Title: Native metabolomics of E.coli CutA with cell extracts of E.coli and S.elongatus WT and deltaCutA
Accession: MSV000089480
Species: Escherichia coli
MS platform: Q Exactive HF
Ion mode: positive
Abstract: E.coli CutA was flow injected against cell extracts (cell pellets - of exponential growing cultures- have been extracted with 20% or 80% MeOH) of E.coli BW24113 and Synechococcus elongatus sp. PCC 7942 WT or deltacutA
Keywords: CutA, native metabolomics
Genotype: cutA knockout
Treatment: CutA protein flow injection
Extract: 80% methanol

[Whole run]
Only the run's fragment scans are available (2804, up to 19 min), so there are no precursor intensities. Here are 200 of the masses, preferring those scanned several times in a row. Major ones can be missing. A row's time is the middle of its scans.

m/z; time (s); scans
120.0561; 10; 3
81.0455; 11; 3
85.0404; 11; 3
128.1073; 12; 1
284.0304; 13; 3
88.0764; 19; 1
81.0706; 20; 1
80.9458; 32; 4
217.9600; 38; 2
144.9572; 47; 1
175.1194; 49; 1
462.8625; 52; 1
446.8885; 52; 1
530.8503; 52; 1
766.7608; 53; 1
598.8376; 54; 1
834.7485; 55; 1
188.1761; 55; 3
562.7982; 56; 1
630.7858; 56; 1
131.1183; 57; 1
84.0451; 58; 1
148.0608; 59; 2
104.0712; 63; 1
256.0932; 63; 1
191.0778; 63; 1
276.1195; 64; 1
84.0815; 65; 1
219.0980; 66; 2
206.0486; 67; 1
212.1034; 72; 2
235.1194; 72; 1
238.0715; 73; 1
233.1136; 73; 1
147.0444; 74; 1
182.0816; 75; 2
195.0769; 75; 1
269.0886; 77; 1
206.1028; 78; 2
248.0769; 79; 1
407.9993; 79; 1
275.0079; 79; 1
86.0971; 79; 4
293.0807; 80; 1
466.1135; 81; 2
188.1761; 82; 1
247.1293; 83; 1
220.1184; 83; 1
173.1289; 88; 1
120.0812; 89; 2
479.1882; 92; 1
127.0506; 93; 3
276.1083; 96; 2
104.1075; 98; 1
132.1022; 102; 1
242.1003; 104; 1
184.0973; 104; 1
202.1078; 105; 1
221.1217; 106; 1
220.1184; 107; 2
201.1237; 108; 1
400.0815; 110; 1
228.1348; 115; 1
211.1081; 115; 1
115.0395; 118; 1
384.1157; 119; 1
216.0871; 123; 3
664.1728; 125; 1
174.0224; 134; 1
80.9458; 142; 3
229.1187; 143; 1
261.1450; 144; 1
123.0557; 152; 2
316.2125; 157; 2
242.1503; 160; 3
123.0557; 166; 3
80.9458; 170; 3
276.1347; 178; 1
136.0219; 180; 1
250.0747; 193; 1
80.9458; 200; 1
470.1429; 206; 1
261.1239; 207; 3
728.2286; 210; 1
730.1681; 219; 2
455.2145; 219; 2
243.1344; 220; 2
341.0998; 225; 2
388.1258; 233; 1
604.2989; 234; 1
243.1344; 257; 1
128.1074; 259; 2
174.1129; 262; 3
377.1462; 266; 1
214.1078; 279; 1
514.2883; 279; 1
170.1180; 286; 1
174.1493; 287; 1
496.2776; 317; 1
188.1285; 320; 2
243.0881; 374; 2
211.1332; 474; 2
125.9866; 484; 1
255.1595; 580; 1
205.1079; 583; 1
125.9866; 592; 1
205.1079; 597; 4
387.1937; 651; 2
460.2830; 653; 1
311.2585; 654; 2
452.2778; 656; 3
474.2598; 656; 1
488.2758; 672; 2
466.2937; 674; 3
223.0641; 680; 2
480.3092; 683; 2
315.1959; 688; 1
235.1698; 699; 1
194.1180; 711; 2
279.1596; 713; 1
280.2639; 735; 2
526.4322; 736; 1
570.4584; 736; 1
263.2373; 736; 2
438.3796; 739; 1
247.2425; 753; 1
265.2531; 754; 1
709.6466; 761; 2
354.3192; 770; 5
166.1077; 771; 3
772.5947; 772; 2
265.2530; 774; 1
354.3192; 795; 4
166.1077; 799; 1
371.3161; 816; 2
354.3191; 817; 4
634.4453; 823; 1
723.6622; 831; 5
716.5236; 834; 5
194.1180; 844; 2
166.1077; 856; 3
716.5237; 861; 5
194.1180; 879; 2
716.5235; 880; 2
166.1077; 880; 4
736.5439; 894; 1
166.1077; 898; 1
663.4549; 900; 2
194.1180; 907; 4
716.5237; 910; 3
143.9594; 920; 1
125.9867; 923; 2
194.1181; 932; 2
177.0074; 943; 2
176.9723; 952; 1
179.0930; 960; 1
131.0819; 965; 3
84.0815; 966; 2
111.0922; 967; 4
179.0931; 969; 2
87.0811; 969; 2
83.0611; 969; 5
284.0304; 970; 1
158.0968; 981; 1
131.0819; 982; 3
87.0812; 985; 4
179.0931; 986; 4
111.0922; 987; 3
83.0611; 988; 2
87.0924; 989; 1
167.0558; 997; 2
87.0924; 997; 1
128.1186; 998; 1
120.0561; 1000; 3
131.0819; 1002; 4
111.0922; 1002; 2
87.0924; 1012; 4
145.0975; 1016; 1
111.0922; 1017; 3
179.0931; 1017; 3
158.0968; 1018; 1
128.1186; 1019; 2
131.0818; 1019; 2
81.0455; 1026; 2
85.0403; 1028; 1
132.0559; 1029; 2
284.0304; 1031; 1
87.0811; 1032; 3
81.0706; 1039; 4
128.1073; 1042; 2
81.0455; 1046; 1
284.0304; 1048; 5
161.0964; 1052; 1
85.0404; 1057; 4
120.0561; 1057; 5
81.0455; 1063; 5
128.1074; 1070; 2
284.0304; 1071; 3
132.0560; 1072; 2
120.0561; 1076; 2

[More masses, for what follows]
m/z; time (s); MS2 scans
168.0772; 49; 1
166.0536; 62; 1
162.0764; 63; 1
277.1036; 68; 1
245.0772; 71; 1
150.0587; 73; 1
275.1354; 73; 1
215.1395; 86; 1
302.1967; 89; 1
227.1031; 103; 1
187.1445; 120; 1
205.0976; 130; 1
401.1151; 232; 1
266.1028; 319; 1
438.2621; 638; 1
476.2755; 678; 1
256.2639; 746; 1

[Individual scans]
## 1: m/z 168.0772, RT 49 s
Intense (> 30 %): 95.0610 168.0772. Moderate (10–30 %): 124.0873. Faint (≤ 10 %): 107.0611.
Likely Spinacine, O=C(O)C1Cc2[nH]cnc2CN1 (C7H9N3O2, [M+H]+). Confidence 0.86.
Fragment ions:
- 95.0610 C5H7N2+
- 124.0873 C6H10N3+
- 168.0772 C7H10N3O2+ (precursor)
Ranked candidates for C7H9N3O2 [M+H]+:
- Spinacine, O=C(O)C1Cc2[nH]cnc2CN1 (0.86)
- none of these (0.14)

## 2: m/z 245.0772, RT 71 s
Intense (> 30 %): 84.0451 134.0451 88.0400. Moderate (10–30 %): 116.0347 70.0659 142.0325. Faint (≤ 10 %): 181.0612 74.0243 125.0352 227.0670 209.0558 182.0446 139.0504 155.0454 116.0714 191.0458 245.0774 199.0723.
[M+H]+ of C9H12N2O6; a weak lead is PyroGlu-Asp, O=C(O)CC(NC(=O)C1CCC(=O)N1)C(=O)O or something close to it. Confidence 0.66.
Fragment ions:
- 70.0659 C4H8N+
- 74.0243 C2H4NO2+
- 84.0451 C4H6NO+
- 88.0400 C3H6NO2+
- 116.0347 C4H6NO3+
- 125.0352 C5H5N2O2+
- 134.0451 C4H8NO4+
- 181.0612 C8H9N2O3+
- 209.0558 C9H9N2O4+
- 227.0670 C9H11N2O5+
- 245.0774 C9H13N2O6+ (precursor)

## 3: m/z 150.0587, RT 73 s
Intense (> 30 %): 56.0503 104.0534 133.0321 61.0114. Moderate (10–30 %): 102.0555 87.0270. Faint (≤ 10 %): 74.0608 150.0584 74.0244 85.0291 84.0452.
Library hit: Methionine; C5H11NO2S; [M+H]+; CSCCC(N)C(=O)O.
Fragment ions:
- 56.0503 C3H6N+
- 61.0114 C2H5S+
- 74.0244 C2H4NO2+
- 74.0608 C3H8NO+
- 84.0452 C4H6NO+
- 85.0291 C4H5O2+
- 87.0270 C4H7S+
- 102.0555 C4H8NO2+
- 104.0534 C4H10NS+
- 133.0321 C5H9O2S+
- 150.0584 C5H12NO2S+ (precursor)

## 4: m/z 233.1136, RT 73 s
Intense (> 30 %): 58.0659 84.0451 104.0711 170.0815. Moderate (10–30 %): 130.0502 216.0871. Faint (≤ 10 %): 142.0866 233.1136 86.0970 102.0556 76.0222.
Likely gamma-Glutamyl-2-aminobutyric acid, CCC(NC(=O)CCC(N)C(=O)O)C(=O)O (C9H16N2O5, [M+H]+). Confidence 0.83.
Fragment ions:
- 58.0659 C3H8N+
- 84.0451 C4H6NO+
- 86.0970 C5H12N+
- 104.0711 C4H10NO2+
- 130.0502 C5H8NO3+
- 142.0866 C7H12NO2+
- 170.0815 C8H12NO3+
- 216.0871 C9H14NO5+
- 233.1136 C9H17N2O5+ (precursor)
Ranked candidates for C9H16N2O5 [M+H]+:
- gamma-Glutamyl-2-aminobutyric acid, CCC(NC(=O)CCC(N)C(=O)O)C(=O)O (0.83)
- none of these (0.17)

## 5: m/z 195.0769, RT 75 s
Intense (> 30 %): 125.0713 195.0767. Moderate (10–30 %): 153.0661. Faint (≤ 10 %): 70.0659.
[M+H-H2O]+ of C9H12N2O4; a weak lead is O=C(O)CC1NC(=O)C2CCCN2C1=O or something close to it. Confidence 0.60.
Fragment ions:
- 70.0659 C4H8N+
- 125.0713 C6H9N2O+
- 153.0661 C7H9N2O2+
- 195.0767 C9H11N2O3+ (precursor)

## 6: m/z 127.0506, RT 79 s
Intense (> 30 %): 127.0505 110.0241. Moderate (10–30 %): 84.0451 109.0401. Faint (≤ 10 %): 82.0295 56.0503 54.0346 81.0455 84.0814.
[M+H]+ of Thymine (C5H6N2O2); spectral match. Cc1c[nH]c(=O)[nH]c1=O.
Fragment ions:
- 54.0346 C3H4N+
- 56.0503 C3H6N+
- 81.0455 C4H5N2+
- 82.0295 C4H4NO+
- 84.0451 C4H6NO+
- 109.0401 C5H5N2O+
- 110.0241 C5H4NO2+
- 127.0505 C5H7N2O2+ (precursor)

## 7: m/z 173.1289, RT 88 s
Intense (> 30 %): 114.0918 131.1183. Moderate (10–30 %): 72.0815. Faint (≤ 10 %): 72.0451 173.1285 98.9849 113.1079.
[M+H]+, C8H16N2O2, CC(=O)NCCCCNC(C)=O, N-(4-acetamidobutyl)acetamide [level 2].
Fragment ions:
- 72.0451 C3H6NO+
- 72.0815 C4H10N+
- 113.1079 C6H13N2+
- 114.0918 C6H12NO+ from *CCCCNC(C)=O
- 131.1183 C6H15N2O+
- 173.1285 C8H17N2O2+ (precursor)

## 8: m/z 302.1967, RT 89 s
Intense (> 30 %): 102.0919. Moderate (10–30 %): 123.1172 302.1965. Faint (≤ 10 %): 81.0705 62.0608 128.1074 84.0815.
[M+H]+ of C15H27NO5; best candidate, uncertain: CC1(C)CC(OC(=O)CCC(=O)O)CC(C)(C)N1CCO. Confidence 0.65.
Fragment ions:
- 62.0608 C2H8NO+
- 81.0705 C6H9+
- 84.0815 C5H10N+
- 102.0919 C5H12NO+
- 123.1172 C9H15+
- 128.1074 C7H14NO+
- 302.1965 C15H28NO5+ (precursor)
Ranked candidates for C15H27NO5 [M+H]+:
- CC1(C)CC(OC(=O)CCC(=O)O)CC(C)(C)N1CCO (0.65)
- CC1(C)CC(O)CC(C)(C)N1CCOC(=O)CCC(=O)O (0.05)
- CCON1C(C)(C)CC(OC(=O)CCC(=O)O)CC1(C)C (0.04)
- CC(O)N1C(C)(C)CC(OC(=O)CCC(=O)O)CC1(C)C (0.03)
- none of these (0.23)

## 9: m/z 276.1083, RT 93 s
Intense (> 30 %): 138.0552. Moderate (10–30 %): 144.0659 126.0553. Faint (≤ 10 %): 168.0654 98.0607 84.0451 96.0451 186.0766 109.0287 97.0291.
Likely N-Acetylmuramic Acid, CC(=O)NC1C(O)OC(CO)C(O)C1OC(C)C(=O)O (C11H19NO8, [M+H-H2O]+). Confidence 0.77.
Fragment ions:
- 84.0451 C4H6NO+
- 96.0451 C5H6NO+
- 98.0607 C5H8NO+
- 126.0553 C6H8NO2+
- 138.0552 C7H8NO2+
- 144.0659 C6H10NO3+
- 168.0654 C8H10NO3+
- 186.0766 C8H12NO4+
Ranked candidates:
- N-Acetylmuramic Acid, CC(=O)NC1C(O)OC(CO)C(O)C1OC(C)C(=O)O as [M+H-H2O]+ (0.77)
- CC(O)=NC1C2OCC(O2)C(O)C1OC(C)C(=O)O as [M+H]+ (0.13)
- none of these (0.10)

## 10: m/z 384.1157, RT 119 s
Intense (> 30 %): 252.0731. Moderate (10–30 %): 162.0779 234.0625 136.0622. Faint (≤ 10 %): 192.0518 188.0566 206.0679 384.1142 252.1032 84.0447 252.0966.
Neutral formula C14H17N5O8 ([M+H]+); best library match S-N6-succinyladenosine, SMILES O=C(O)CC(Nc1ncnc2c1ncn2C1OC(CO)C(O)C1O)C(=O)O.
Fragment ions:
- 136.0622 C5H6N5+ protonated adenine
- 162.0779 C7H8N5+
- 206.0679 C8H8N5O2+
- 252.0731 C9H10N5O4+ from *n1cnc2c(NC(CC(=O)O)C(=O)O)ncnc21
- 384.1142 C14H18N5O8+ (precursor)

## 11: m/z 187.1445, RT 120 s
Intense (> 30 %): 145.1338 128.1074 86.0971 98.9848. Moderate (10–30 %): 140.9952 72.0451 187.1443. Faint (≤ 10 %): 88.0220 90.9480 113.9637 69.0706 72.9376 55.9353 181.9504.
[M+H]+ of C9H18N2O2; best candidate, uncertain: N-(5-acetamidopentyl)acetamide, CC(=O)NCCCCCNC(C)=O. Confidence 0.54. Class: Carboxylic acids and derivatives.
Fragment ions:
- 69.0706 C5H9+
- 72.0451 C3H6NO+
- 86.0971 C5H12N+
- 128.1074 C7H14NO+
- 145.1338 C7H17N2O+
- 187.1443 C9H19N2O2+ (precursor)
Ranked candidates for C9H18N2O2 [M+H]+:
- N-(5-acetamidopentyl)acetamide, CC(=O)NCCCCCNC(C)=O (0.54)
- none of these (0.46)

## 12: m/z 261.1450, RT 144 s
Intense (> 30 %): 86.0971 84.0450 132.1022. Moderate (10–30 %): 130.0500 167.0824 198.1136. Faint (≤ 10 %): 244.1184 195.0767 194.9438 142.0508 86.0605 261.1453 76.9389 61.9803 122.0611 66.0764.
[M+H]+, C11H20N2O5, CC(C)CC(NC(=O)CCC(N)C(=O)O)C(=O)O, gamma-Glutamylleucine [level 2] Isomers are not excluded.
Fragment ions:
- 84.0450 C4H6NO+
- 86.0605 C4H8NO+
- 86.0971 C5H12N+
- 130.0500 C5H8NO3+
- 132.1022 C6H14NO2+
- 142.0508 C6H8NO3+
- 198.1136 C10H16NO3+
- 244.1184 C11H18NO5+
- 261.1453 C11H21N2O5+ (precursor)

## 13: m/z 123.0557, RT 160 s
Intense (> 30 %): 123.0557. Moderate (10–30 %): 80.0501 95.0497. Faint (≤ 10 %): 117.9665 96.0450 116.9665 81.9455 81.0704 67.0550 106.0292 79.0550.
Likely Nicotinamide, NC(=O)c1cccnc1 (C6H6N2O, [M+H]+).

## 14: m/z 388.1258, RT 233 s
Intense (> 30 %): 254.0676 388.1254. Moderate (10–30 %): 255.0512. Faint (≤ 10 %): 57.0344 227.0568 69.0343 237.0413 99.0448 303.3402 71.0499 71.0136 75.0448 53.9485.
[M+H]+ of C17H17N5O6; a weak lead is Cc1cc2nc3c(=O)[nH]c(=O)nc-3n(CC(O)C(O)C(O)CO)c2cc1C#N or something close to it. Confidence 0.51.
Fragment ions:
- 57.0344 C3H5O+
- 69.0343 C4H5O+
- 99.0448 C5H7O2+
- 255.0512 C12H7N4O3+
- 388.1254 C17H18N5O6+ (precursor)
Ranked candidates for C17H17N5O6 [M+H]+:
- Cc1cc2nc3c(=O)[nH]c(=O)nc-3n(CC(O)C(O)C(O)CO)c2cc1C#N (0.37)
- [C-]#[N+]c1cc2c(cc1C)nc1c(=O)[nH]c(=O)nc-1n2CC(O)C(O)C(O)CO (0.06)
- none of these (0.57)

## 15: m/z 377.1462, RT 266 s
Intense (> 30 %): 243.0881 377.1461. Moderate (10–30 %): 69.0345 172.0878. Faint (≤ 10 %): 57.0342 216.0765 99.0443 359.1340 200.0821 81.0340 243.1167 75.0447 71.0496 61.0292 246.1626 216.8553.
[M+H]+, C17H20N4O6, Cc1cc2nc3c(=O)[nH]c(=O)nc-3n(CC(O)C(O)C(O)CO)c2cc1C, Riboflavin [level 2] Stereochemistry is not determined.
Fragment ions:
- 57.0342 C3H5O+
- 61.0292 C2H5O2+
- 69.0345 C4H5O+
- 71.0496 C4H7O+
- 75.0447 C3H7O2+
- 81.0340 C5H5O+
- 99.0443 C5H7O2+
- 172.0878 C10H10N3+
- 200.0821 C11H10N3O+
- 377.1461 C17H21N4O6+ (precursor)

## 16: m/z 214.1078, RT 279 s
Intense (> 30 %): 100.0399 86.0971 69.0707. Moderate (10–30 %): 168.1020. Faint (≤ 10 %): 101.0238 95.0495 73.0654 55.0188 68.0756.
Likely 2-(3-carboxypropanoylamino)-3-methylpentanoic acid, CCC(C)C(NC(=O)CCC(=O)O)C(=O)O or a close isomer (C10H17NO5, [M+H-H2O]+). Confidence 0.86. Class: Carboxylic acids and derivatives.
Fragment ions:
- 55.0188 C3H3O+
- 69.0707 C5H9+
- 73.0654 C4H9O+
- 86.0971 C5H12N+
- 95.0495 C6H7O+
- 100.0399 C4H6NO2+
- 101.0238 C4H5O3+
- 168.1020 C9H14NO2+

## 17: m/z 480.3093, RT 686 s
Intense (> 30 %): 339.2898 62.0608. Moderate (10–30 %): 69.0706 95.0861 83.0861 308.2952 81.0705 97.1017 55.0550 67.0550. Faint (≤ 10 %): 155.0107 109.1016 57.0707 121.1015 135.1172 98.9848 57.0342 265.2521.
Level 3: LPE 18:1 | C23H46NO7P | [M+H]+. Double-bond position and branching are not determined.
Fragment ions:
- 55.0550 C4H7+
- 57.0342 C3H5O+
- 57.0707 C4H9+
- 62.0608 C2H8NO+
- 67.0550 C5H7+
- 69.0706 C5H9+
- 81.0705 C6H9+
- 83.0861 C6H11+
- 95.0861 C7H11+
- 97.1017 C7H13+
- 98.9848 H4O4P+
- 109.1016 C8H13+
- 121.1015 C9H13+
- 135.1172 C10H15+
- 155.0107 C3H8O5P+
- 308.2952 C20H38NO+
- 339.2898 C21H39O3+

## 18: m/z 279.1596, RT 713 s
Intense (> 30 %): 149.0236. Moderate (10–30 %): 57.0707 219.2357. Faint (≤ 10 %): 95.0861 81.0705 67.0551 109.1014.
Tentative: Dibutyl phthalate (C16H22O4, [M+H]+), c1cccc(C(=O)OCCCC)c1C(=O)OCCCC, or a close isomer.
Fragment ions:
- 57.0707 C4H9+
- 67.0551 C5H7+
- 81.0705 C6H9+
- 95.0861 C7H11+
- 109.1014 C8H13+
- 149.0236 C8H5O3+

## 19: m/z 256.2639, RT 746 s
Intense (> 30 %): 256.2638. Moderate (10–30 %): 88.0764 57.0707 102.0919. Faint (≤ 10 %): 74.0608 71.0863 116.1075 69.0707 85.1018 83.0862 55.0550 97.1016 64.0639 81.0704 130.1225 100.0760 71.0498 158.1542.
Likely Palmitamide, CCCCCCCCCCCCCCCC(N)=O or a close isomer (C16H33NO, [M+H]+). Confidence 0.88.
Fragment ions:
- 55.0550 C4H7+
- 57.0707 C4H9+
- 69.0707 C5H9+
- 71.0498 C4H7O+
- 71.0863 C5H11+
- 74.0608 C3H8NO+
- 81.0704 C6H9+
- 83.0862 C6H11+
- 85.1018 C6H13+
- 88.0764 C4H10NO+
- 97.1016 C7H13+
- 100.0760 C5H10NO+
- 102.0919 C5H12NO+
- 116.1075 C6H14NO+
- 130.1225 C7H16NO+
- 158.1542 C9H20NO+
- 256.2638 C16H34NO+ (precursor)

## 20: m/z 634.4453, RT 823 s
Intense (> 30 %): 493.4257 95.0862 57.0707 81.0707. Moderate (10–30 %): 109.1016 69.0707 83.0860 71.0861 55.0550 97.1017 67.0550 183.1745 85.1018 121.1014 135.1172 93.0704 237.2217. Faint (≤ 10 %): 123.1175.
[M+H]+ of PE 28:1, C33H64NO8P (rule-based lipid annotation).
Fragment ions:
- 55.0550 C4H7+
- 57.0707 C4H9+
- 67.0550 C5H7+
- 69.0707 C5H9+
- 71.0861 C5H11+
- 81.0707 C6H9+
- 83.0860 C6H11+
- 85.1018 C6H13+
- 93.0704 C7H9+
- 95.0862 C7H11+
- 97.1017 C7H13+
- 109.1016 C8H13+
- 121.1014 C9H13+
- 123.1175 C9H15+
- 135.1172 C10H15+
- 183.1745 C12H23O+
- 237.2217 C16H29O+
- 493.4257 C31H57O4+

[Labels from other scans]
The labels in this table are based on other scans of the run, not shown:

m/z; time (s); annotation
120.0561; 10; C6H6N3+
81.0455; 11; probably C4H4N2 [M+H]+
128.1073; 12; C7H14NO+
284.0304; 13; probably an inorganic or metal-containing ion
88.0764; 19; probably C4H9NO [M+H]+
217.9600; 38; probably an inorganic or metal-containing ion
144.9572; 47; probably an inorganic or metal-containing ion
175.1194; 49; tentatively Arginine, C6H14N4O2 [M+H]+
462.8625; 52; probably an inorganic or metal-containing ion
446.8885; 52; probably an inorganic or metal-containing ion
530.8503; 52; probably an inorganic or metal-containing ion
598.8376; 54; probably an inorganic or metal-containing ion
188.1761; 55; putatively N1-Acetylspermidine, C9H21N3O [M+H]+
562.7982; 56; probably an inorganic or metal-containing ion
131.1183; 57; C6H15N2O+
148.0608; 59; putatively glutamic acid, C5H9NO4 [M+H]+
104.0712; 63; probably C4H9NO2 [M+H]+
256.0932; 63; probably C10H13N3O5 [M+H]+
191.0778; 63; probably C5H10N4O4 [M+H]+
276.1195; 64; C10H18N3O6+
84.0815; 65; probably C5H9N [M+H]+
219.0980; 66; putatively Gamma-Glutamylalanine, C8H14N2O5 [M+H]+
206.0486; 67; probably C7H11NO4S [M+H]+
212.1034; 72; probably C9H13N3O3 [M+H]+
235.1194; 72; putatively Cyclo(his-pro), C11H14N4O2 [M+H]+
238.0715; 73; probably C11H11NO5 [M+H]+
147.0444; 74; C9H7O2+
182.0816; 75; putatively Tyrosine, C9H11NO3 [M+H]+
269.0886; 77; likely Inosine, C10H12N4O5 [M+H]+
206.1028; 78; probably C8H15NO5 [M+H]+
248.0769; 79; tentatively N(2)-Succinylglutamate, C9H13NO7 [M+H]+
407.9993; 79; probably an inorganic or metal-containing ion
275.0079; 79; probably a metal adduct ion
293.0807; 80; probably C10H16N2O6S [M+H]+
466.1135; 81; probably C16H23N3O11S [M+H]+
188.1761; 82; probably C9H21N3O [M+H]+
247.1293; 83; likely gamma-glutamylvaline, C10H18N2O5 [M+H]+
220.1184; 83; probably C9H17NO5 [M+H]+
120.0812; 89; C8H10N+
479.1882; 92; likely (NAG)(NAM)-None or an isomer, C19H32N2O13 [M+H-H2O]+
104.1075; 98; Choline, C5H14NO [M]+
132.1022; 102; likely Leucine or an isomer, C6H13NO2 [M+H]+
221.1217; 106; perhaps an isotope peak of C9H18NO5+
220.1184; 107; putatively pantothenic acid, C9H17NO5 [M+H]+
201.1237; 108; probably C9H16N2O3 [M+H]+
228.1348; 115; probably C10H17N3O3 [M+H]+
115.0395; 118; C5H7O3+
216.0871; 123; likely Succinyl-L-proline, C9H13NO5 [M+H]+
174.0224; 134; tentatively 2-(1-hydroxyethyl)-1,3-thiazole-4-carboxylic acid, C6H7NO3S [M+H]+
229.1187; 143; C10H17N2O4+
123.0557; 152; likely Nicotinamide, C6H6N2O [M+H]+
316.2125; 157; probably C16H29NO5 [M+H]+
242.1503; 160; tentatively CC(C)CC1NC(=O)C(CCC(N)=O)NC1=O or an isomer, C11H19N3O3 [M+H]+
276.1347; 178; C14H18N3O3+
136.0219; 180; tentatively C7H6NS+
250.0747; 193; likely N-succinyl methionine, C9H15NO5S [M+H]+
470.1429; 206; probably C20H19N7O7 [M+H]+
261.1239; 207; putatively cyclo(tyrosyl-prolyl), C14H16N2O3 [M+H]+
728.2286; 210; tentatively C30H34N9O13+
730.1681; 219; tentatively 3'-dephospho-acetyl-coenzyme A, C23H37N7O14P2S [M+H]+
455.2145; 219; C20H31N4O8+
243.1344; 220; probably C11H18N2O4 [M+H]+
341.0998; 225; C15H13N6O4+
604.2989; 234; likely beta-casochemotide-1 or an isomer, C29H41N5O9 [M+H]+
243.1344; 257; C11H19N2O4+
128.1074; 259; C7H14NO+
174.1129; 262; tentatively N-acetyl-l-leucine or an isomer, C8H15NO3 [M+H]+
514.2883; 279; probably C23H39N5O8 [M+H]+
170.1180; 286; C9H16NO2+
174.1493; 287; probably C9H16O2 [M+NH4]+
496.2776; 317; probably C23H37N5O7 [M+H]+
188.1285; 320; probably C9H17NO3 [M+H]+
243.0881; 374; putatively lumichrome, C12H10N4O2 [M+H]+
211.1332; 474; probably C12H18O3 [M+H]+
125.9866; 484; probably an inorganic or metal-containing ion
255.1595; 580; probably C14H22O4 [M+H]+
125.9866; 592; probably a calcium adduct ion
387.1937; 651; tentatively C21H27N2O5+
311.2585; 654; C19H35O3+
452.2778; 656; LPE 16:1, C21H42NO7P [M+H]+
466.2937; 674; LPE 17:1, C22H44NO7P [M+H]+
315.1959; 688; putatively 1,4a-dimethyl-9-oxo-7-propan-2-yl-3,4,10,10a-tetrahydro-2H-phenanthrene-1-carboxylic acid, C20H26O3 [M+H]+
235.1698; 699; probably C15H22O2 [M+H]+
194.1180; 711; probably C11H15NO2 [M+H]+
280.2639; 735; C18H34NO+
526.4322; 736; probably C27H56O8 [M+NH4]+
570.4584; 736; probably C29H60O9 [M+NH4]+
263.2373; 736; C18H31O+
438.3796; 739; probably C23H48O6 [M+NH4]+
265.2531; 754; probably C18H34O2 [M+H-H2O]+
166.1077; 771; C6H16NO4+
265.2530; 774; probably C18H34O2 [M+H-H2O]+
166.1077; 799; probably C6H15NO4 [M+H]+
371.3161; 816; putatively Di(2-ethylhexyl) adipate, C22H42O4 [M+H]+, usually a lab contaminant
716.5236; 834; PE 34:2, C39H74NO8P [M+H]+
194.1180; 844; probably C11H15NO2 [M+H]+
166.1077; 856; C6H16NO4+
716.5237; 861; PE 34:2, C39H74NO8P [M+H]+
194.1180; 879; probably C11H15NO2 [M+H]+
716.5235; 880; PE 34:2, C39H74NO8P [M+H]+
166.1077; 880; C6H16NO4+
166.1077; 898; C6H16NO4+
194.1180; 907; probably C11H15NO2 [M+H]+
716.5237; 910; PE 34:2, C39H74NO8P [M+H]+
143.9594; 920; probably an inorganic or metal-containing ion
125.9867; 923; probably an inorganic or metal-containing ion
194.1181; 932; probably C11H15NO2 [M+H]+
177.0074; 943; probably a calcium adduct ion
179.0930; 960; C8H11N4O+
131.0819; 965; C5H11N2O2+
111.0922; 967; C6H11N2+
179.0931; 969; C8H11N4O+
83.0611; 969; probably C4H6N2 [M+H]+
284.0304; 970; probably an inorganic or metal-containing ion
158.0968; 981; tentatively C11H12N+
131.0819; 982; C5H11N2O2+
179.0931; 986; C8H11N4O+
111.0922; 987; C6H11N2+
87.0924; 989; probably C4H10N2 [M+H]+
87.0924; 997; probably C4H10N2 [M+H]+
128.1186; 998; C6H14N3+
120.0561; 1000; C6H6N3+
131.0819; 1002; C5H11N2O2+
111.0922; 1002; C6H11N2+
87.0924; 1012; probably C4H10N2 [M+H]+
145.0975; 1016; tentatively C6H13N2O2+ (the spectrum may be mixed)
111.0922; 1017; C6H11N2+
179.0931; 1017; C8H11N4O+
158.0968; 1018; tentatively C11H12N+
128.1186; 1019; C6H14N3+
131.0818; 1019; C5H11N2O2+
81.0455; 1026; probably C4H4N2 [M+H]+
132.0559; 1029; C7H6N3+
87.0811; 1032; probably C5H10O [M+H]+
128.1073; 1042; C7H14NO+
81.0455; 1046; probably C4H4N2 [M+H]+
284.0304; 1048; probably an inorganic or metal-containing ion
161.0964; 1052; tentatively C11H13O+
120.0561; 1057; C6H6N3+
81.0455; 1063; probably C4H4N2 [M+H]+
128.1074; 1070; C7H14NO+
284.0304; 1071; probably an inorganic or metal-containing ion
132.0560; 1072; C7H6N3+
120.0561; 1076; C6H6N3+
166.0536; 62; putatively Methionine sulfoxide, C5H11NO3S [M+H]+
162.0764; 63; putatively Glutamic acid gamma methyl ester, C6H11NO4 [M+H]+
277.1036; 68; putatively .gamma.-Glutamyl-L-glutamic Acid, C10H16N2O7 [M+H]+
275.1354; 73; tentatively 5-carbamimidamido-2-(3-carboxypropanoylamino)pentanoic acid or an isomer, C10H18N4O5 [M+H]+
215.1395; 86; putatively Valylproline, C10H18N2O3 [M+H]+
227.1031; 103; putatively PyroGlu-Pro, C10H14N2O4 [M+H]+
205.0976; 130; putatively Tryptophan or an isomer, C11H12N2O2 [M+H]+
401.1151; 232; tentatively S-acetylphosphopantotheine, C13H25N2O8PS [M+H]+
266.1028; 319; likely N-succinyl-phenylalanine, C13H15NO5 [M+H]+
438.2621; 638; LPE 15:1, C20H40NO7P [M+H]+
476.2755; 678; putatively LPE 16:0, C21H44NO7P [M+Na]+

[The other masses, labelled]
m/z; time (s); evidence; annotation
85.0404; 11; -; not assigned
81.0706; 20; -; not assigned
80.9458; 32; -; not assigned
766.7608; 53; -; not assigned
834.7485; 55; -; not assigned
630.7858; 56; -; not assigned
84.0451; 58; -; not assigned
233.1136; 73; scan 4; likely gamma-Glutamyl-2-aminobutyric acid, C9H16N2O5 [M+H]+
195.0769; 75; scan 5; tentatively O=C(O)CC1NC(=O)C2CCCN2C1=O or an isomer, C9H12N2O4 [M+H-H2O]+
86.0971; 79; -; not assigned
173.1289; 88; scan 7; putatively N-(4-acetamidobutyl)acetamide, C8H16N2O2 [M+H]+
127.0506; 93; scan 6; putatively Thymine, C5H6N2O2 [M+H]+
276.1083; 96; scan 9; likely N-Acetylmuramic Acid, C11H19NO8 [M+H-H2O]+
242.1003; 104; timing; probably [M+Na]+ of the molecule that gives 220.1184 (putatively pantothenic acid)
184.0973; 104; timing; probably [M+H-2H2O]+ of the molecule that gives 220.1184 (putatively pantothenic acid)
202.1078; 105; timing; probably [M+H-H2O]+ of the molecule that gives 220.1184 (putatively pantothenic acid)
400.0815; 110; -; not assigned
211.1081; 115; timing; probably [M+H-NH3]+ of the molecule that gives 228.1348 (C10H17N3O3)
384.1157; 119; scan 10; putatively S-N6-succinyladenosine, C14H17N5O8 [M+H]+
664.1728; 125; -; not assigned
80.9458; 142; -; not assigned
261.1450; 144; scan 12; putatively gamma-Glutamylleucine or an isomer, C11H20N2O5 [M+H]+
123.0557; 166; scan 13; likely Nicotinamide, C6H6N2O [M+H]+
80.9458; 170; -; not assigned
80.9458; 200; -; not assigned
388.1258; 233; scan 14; tentatively Cc1cc2nc3c(=O)[nH]c(=O)nc-3n(CC(O)C(O)C(O)CO)c2cc1C#N or an isomer, C17H17N5O6 [M+H]+
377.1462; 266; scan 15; putatively Riboflavin, C17H20N4O6 [M+H]+
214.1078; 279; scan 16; likely 2-(3-carboxypropanoylamino)-3-methylpentanoic acid or an isomer, C10H17NO5 [M+H-H2O]+
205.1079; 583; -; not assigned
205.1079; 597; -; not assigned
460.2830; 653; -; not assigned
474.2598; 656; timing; probably [M+Na]+ of the molecule that gives 452.2778 (LPE 16:1)
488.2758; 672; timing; probably [M+Na]+ of the molecule that gives 466.2937 (LPE 17:1)
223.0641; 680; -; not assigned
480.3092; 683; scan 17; LPE 18:1, C23H46NO7P [M+H]+
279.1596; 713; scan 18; tentatively Dibutyl phthalate or an isomer, C16H22O4 [M+H]+, usually a lab contaminant
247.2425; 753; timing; probably [M+H-2H2O]+ of the molecule that gives 265.2531 (C18H34O2)
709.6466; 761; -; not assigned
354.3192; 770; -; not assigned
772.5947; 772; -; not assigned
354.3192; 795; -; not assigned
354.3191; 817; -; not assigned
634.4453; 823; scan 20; PE 28:1, C33H64NO8P [M+H]+
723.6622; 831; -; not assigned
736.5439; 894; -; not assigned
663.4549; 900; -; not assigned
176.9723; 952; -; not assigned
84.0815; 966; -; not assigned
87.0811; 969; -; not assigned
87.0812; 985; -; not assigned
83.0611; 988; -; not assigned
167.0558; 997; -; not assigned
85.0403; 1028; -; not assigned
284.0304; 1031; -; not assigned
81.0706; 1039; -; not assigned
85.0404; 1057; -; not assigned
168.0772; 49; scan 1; likely Spinacine, C7H9N3O2 [M+H]+
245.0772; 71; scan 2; tentatively PyroGlu-Asp or an isomer, C9H12N2O6 [M+H]+
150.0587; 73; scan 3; putatively Methionine, C5H11NO2S [M+H]+
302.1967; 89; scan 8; tentatively CC1(C)CC(OC(=O)CCC(=O)O)CC(C)(C)N1CCO, C15H27NO5 [M+H]+, usually a lab contaminant
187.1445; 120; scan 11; tentatively N-(5-acetamidopentyl)acetamide, C9H18N2O2 [M+H]+
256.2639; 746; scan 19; likely Palmitamide or an isomer, C16H33NO [M+H]+, usually a lab contaminant

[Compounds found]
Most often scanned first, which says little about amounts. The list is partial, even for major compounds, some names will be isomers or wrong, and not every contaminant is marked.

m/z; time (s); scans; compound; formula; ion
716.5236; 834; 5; PE 34:2; C39H74NO8P; [M+H]+
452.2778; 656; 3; LPE 16:1; C21H42NO7P; [M+H]+
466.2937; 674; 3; LPE 17:1; C22H44NO7P; [M+H]+
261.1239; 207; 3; putatively cyclo(tyrosyl-prolyl); C14H16N2O3; [M+H]+
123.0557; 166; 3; likely Nicotinamide; C6H6N2O; [M+H]+
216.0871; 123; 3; likely Succinyl-L-proline; C9H13NO5; [M+H]+
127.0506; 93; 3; putatively Thymine; C5H6N2O2; [M+H]+
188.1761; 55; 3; putatively N1-Acetylspermidine; C9H21N3O; [M+H]+
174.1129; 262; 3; tentatively N-acetyl-l-leucine or an isomer; C8H15NO3; [M+H]+
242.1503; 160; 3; tentatively CC(C)CC1NC(=O)C(CCC(N)=O)NC1=O or an isomer; C11H19N3O3; [M+H]+
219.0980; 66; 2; putatively Gamma-Glutamylalanine; C8H14N2O5; [M+H]+
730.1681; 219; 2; tentatively 3'-dephospho-acetyl-coenzyme A; C23H37N7O14P2S; [M+H]+
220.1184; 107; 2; putatively pantothenic acid; C9H17NO5; [M+H]+
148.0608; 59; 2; putatively glutamic acid; C5H9NO4; [M+H]+
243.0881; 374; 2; putatively lumichrome; C12H10N4O2; [M+H]+
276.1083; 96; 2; likely N-Acetylmuramic Acid; C11H19NO8; [M+H-H2O]+
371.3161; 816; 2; putatively Di(2-ethylhexyl) adipate, usually a lab contaminant; C22H42O4; [M+H]+
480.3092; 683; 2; LPE 18:1; C23H46NO7P; [M+H]+
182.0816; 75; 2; putatively Tyrosine; C9H11NO3; [M+H]+
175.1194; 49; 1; tentatively Arginine; C6H14N4O2; [M+H]+
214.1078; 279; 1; likely 2-(3-carboxypropanoylamino)-3-methylpentanoic acid or an isomer; C10H17NO5; [M+H-H2O]+
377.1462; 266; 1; putatively Riboflavin; C17H20N4O6; [M+H]+
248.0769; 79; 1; tentatively N(2)-Succinylglutamate; C9H13NO7; [M+H]+
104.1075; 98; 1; Choline; C5H14NO; [M]+
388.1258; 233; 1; tentatively Cc1cc2nc3c(=O)[nH]c(=O)nc-3n(CC(O)C(O)C(O)CO)c2cc1C#N or an isomer; C17H17N5O6; [M+H]+
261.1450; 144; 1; putatively gamma-Glutamylleucine or an isomer; C11H20N2O5; [M+H]+
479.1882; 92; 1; likely (NAG)(NAM)-None or an isomer; C19H32N2O13; [M+H-H2O]+
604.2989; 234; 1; likely beta-casochemotide-1 or an isomer; C29H41N5O9; [M+H]+
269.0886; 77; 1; likely Inosine; C10H12N4O5; [M+H]+
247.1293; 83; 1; likely gamma-glutamylvaline; C10H18N2O5; [M+H]+
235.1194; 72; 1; putatively Cyclo(his-pro); C11H14N4O2; [M+H]+
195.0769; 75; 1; tentatively O=C(O)CC1NC(=O)C2CCCN2C1=O or an isomer; C9H12N2O4; [M+H-H2O]+
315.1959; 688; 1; putatively 1,4a-dimethyl-9-oxo-7-propan-2-yl-3,4,10,10a-tetrahydro-2H-phenanthrene-1-carboxylic acid; C20H26O3; [M+H]+
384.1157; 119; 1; putatively S-N6-succinyladenosine; C14H17N5O8; [M+H]+
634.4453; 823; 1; PE 28:1; C33H64NO8P; [M+H]+
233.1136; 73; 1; likely gamma-Glutamyl-2-aminobutyric acid; C9H16N2O5; [M+H]+
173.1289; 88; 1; putatively N-(4-acetamidobutyl)acetamide; C8H16N2O2; [M+H]+
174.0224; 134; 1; tentatively 2-(1-hydroxyethyl)-1,3-thiazole-4-carboxylic acid; C6H7NO3S; [M+H]+
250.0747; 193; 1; likely N-succinyl methionine; C9H15NO5S; [M+H]+
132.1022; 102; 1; likely Leucine or an isomer; C6H13NO2; [M+H]+
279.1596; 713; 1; tentatively Dibutyl phthalate or an isomer, usually a lab contaminant; C16H22O4; [M+H]+
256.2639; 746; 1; likely Palmitamide or an isomer, usually a lab contaminant; C16H33NO; [M+H]+
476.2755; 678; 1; putatively LPE 16:0; C21H44NO7P; [M+Na]+
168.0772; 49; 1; likely Spinacine; C7H9N3O2; [M+H]+
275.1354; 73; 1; tentatively 5-carbamimidamido-2-(3-carboxypropanoylamino)pentanoic acid or an isomer; C10H18N4O5; [M+H]+
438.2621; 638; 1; LPE 15:1; C20H40NO7P; [M+H]+
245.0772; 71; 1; tentatively PyroGlu-Asp or an isomer; C9H12N2O6; [M+H]+
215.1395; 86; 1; putatively Valylproline; C10H18N2O3; [M+H]+
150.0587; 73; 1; putatively Methionine; C5H11NO2S; [M+H]+
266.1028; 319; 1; likely N-succinyl-phenylalanine; C13H15NO5; [M+H]+
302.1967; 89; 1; tentatively CC1(C)CC(OC(=O)CCC(=O)O)CC(C)(C)N1CCO, usually a lab contaminant; C15H27NO5; [M+H]+
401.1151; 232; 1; tentatively S-acetylphosphopantotheine; C13H25N2O8PS; [M+H]+
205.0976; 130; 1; putatively Tryptophan or an isomer; C11H12N2O2; [M+H]+
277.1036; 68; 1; putatively .gamma.-Glutamyl-L-glutamic Acid; C10H16N2O7; [M+H]+
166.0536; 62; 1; putatively Methionine sulfoxide; C5H11NO3S; [M+H]+
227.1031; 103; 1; putatively PyroGlu-Pro; C10H14N2O4; [M+H]+
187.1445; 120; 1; tentatively N-(5-acetamidopentyl)acetamide; C9H18N2O2; [M+H]+
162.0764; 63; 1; putatively Glutamic acid gamma methyl ester; C6H11NO4; [M+H]+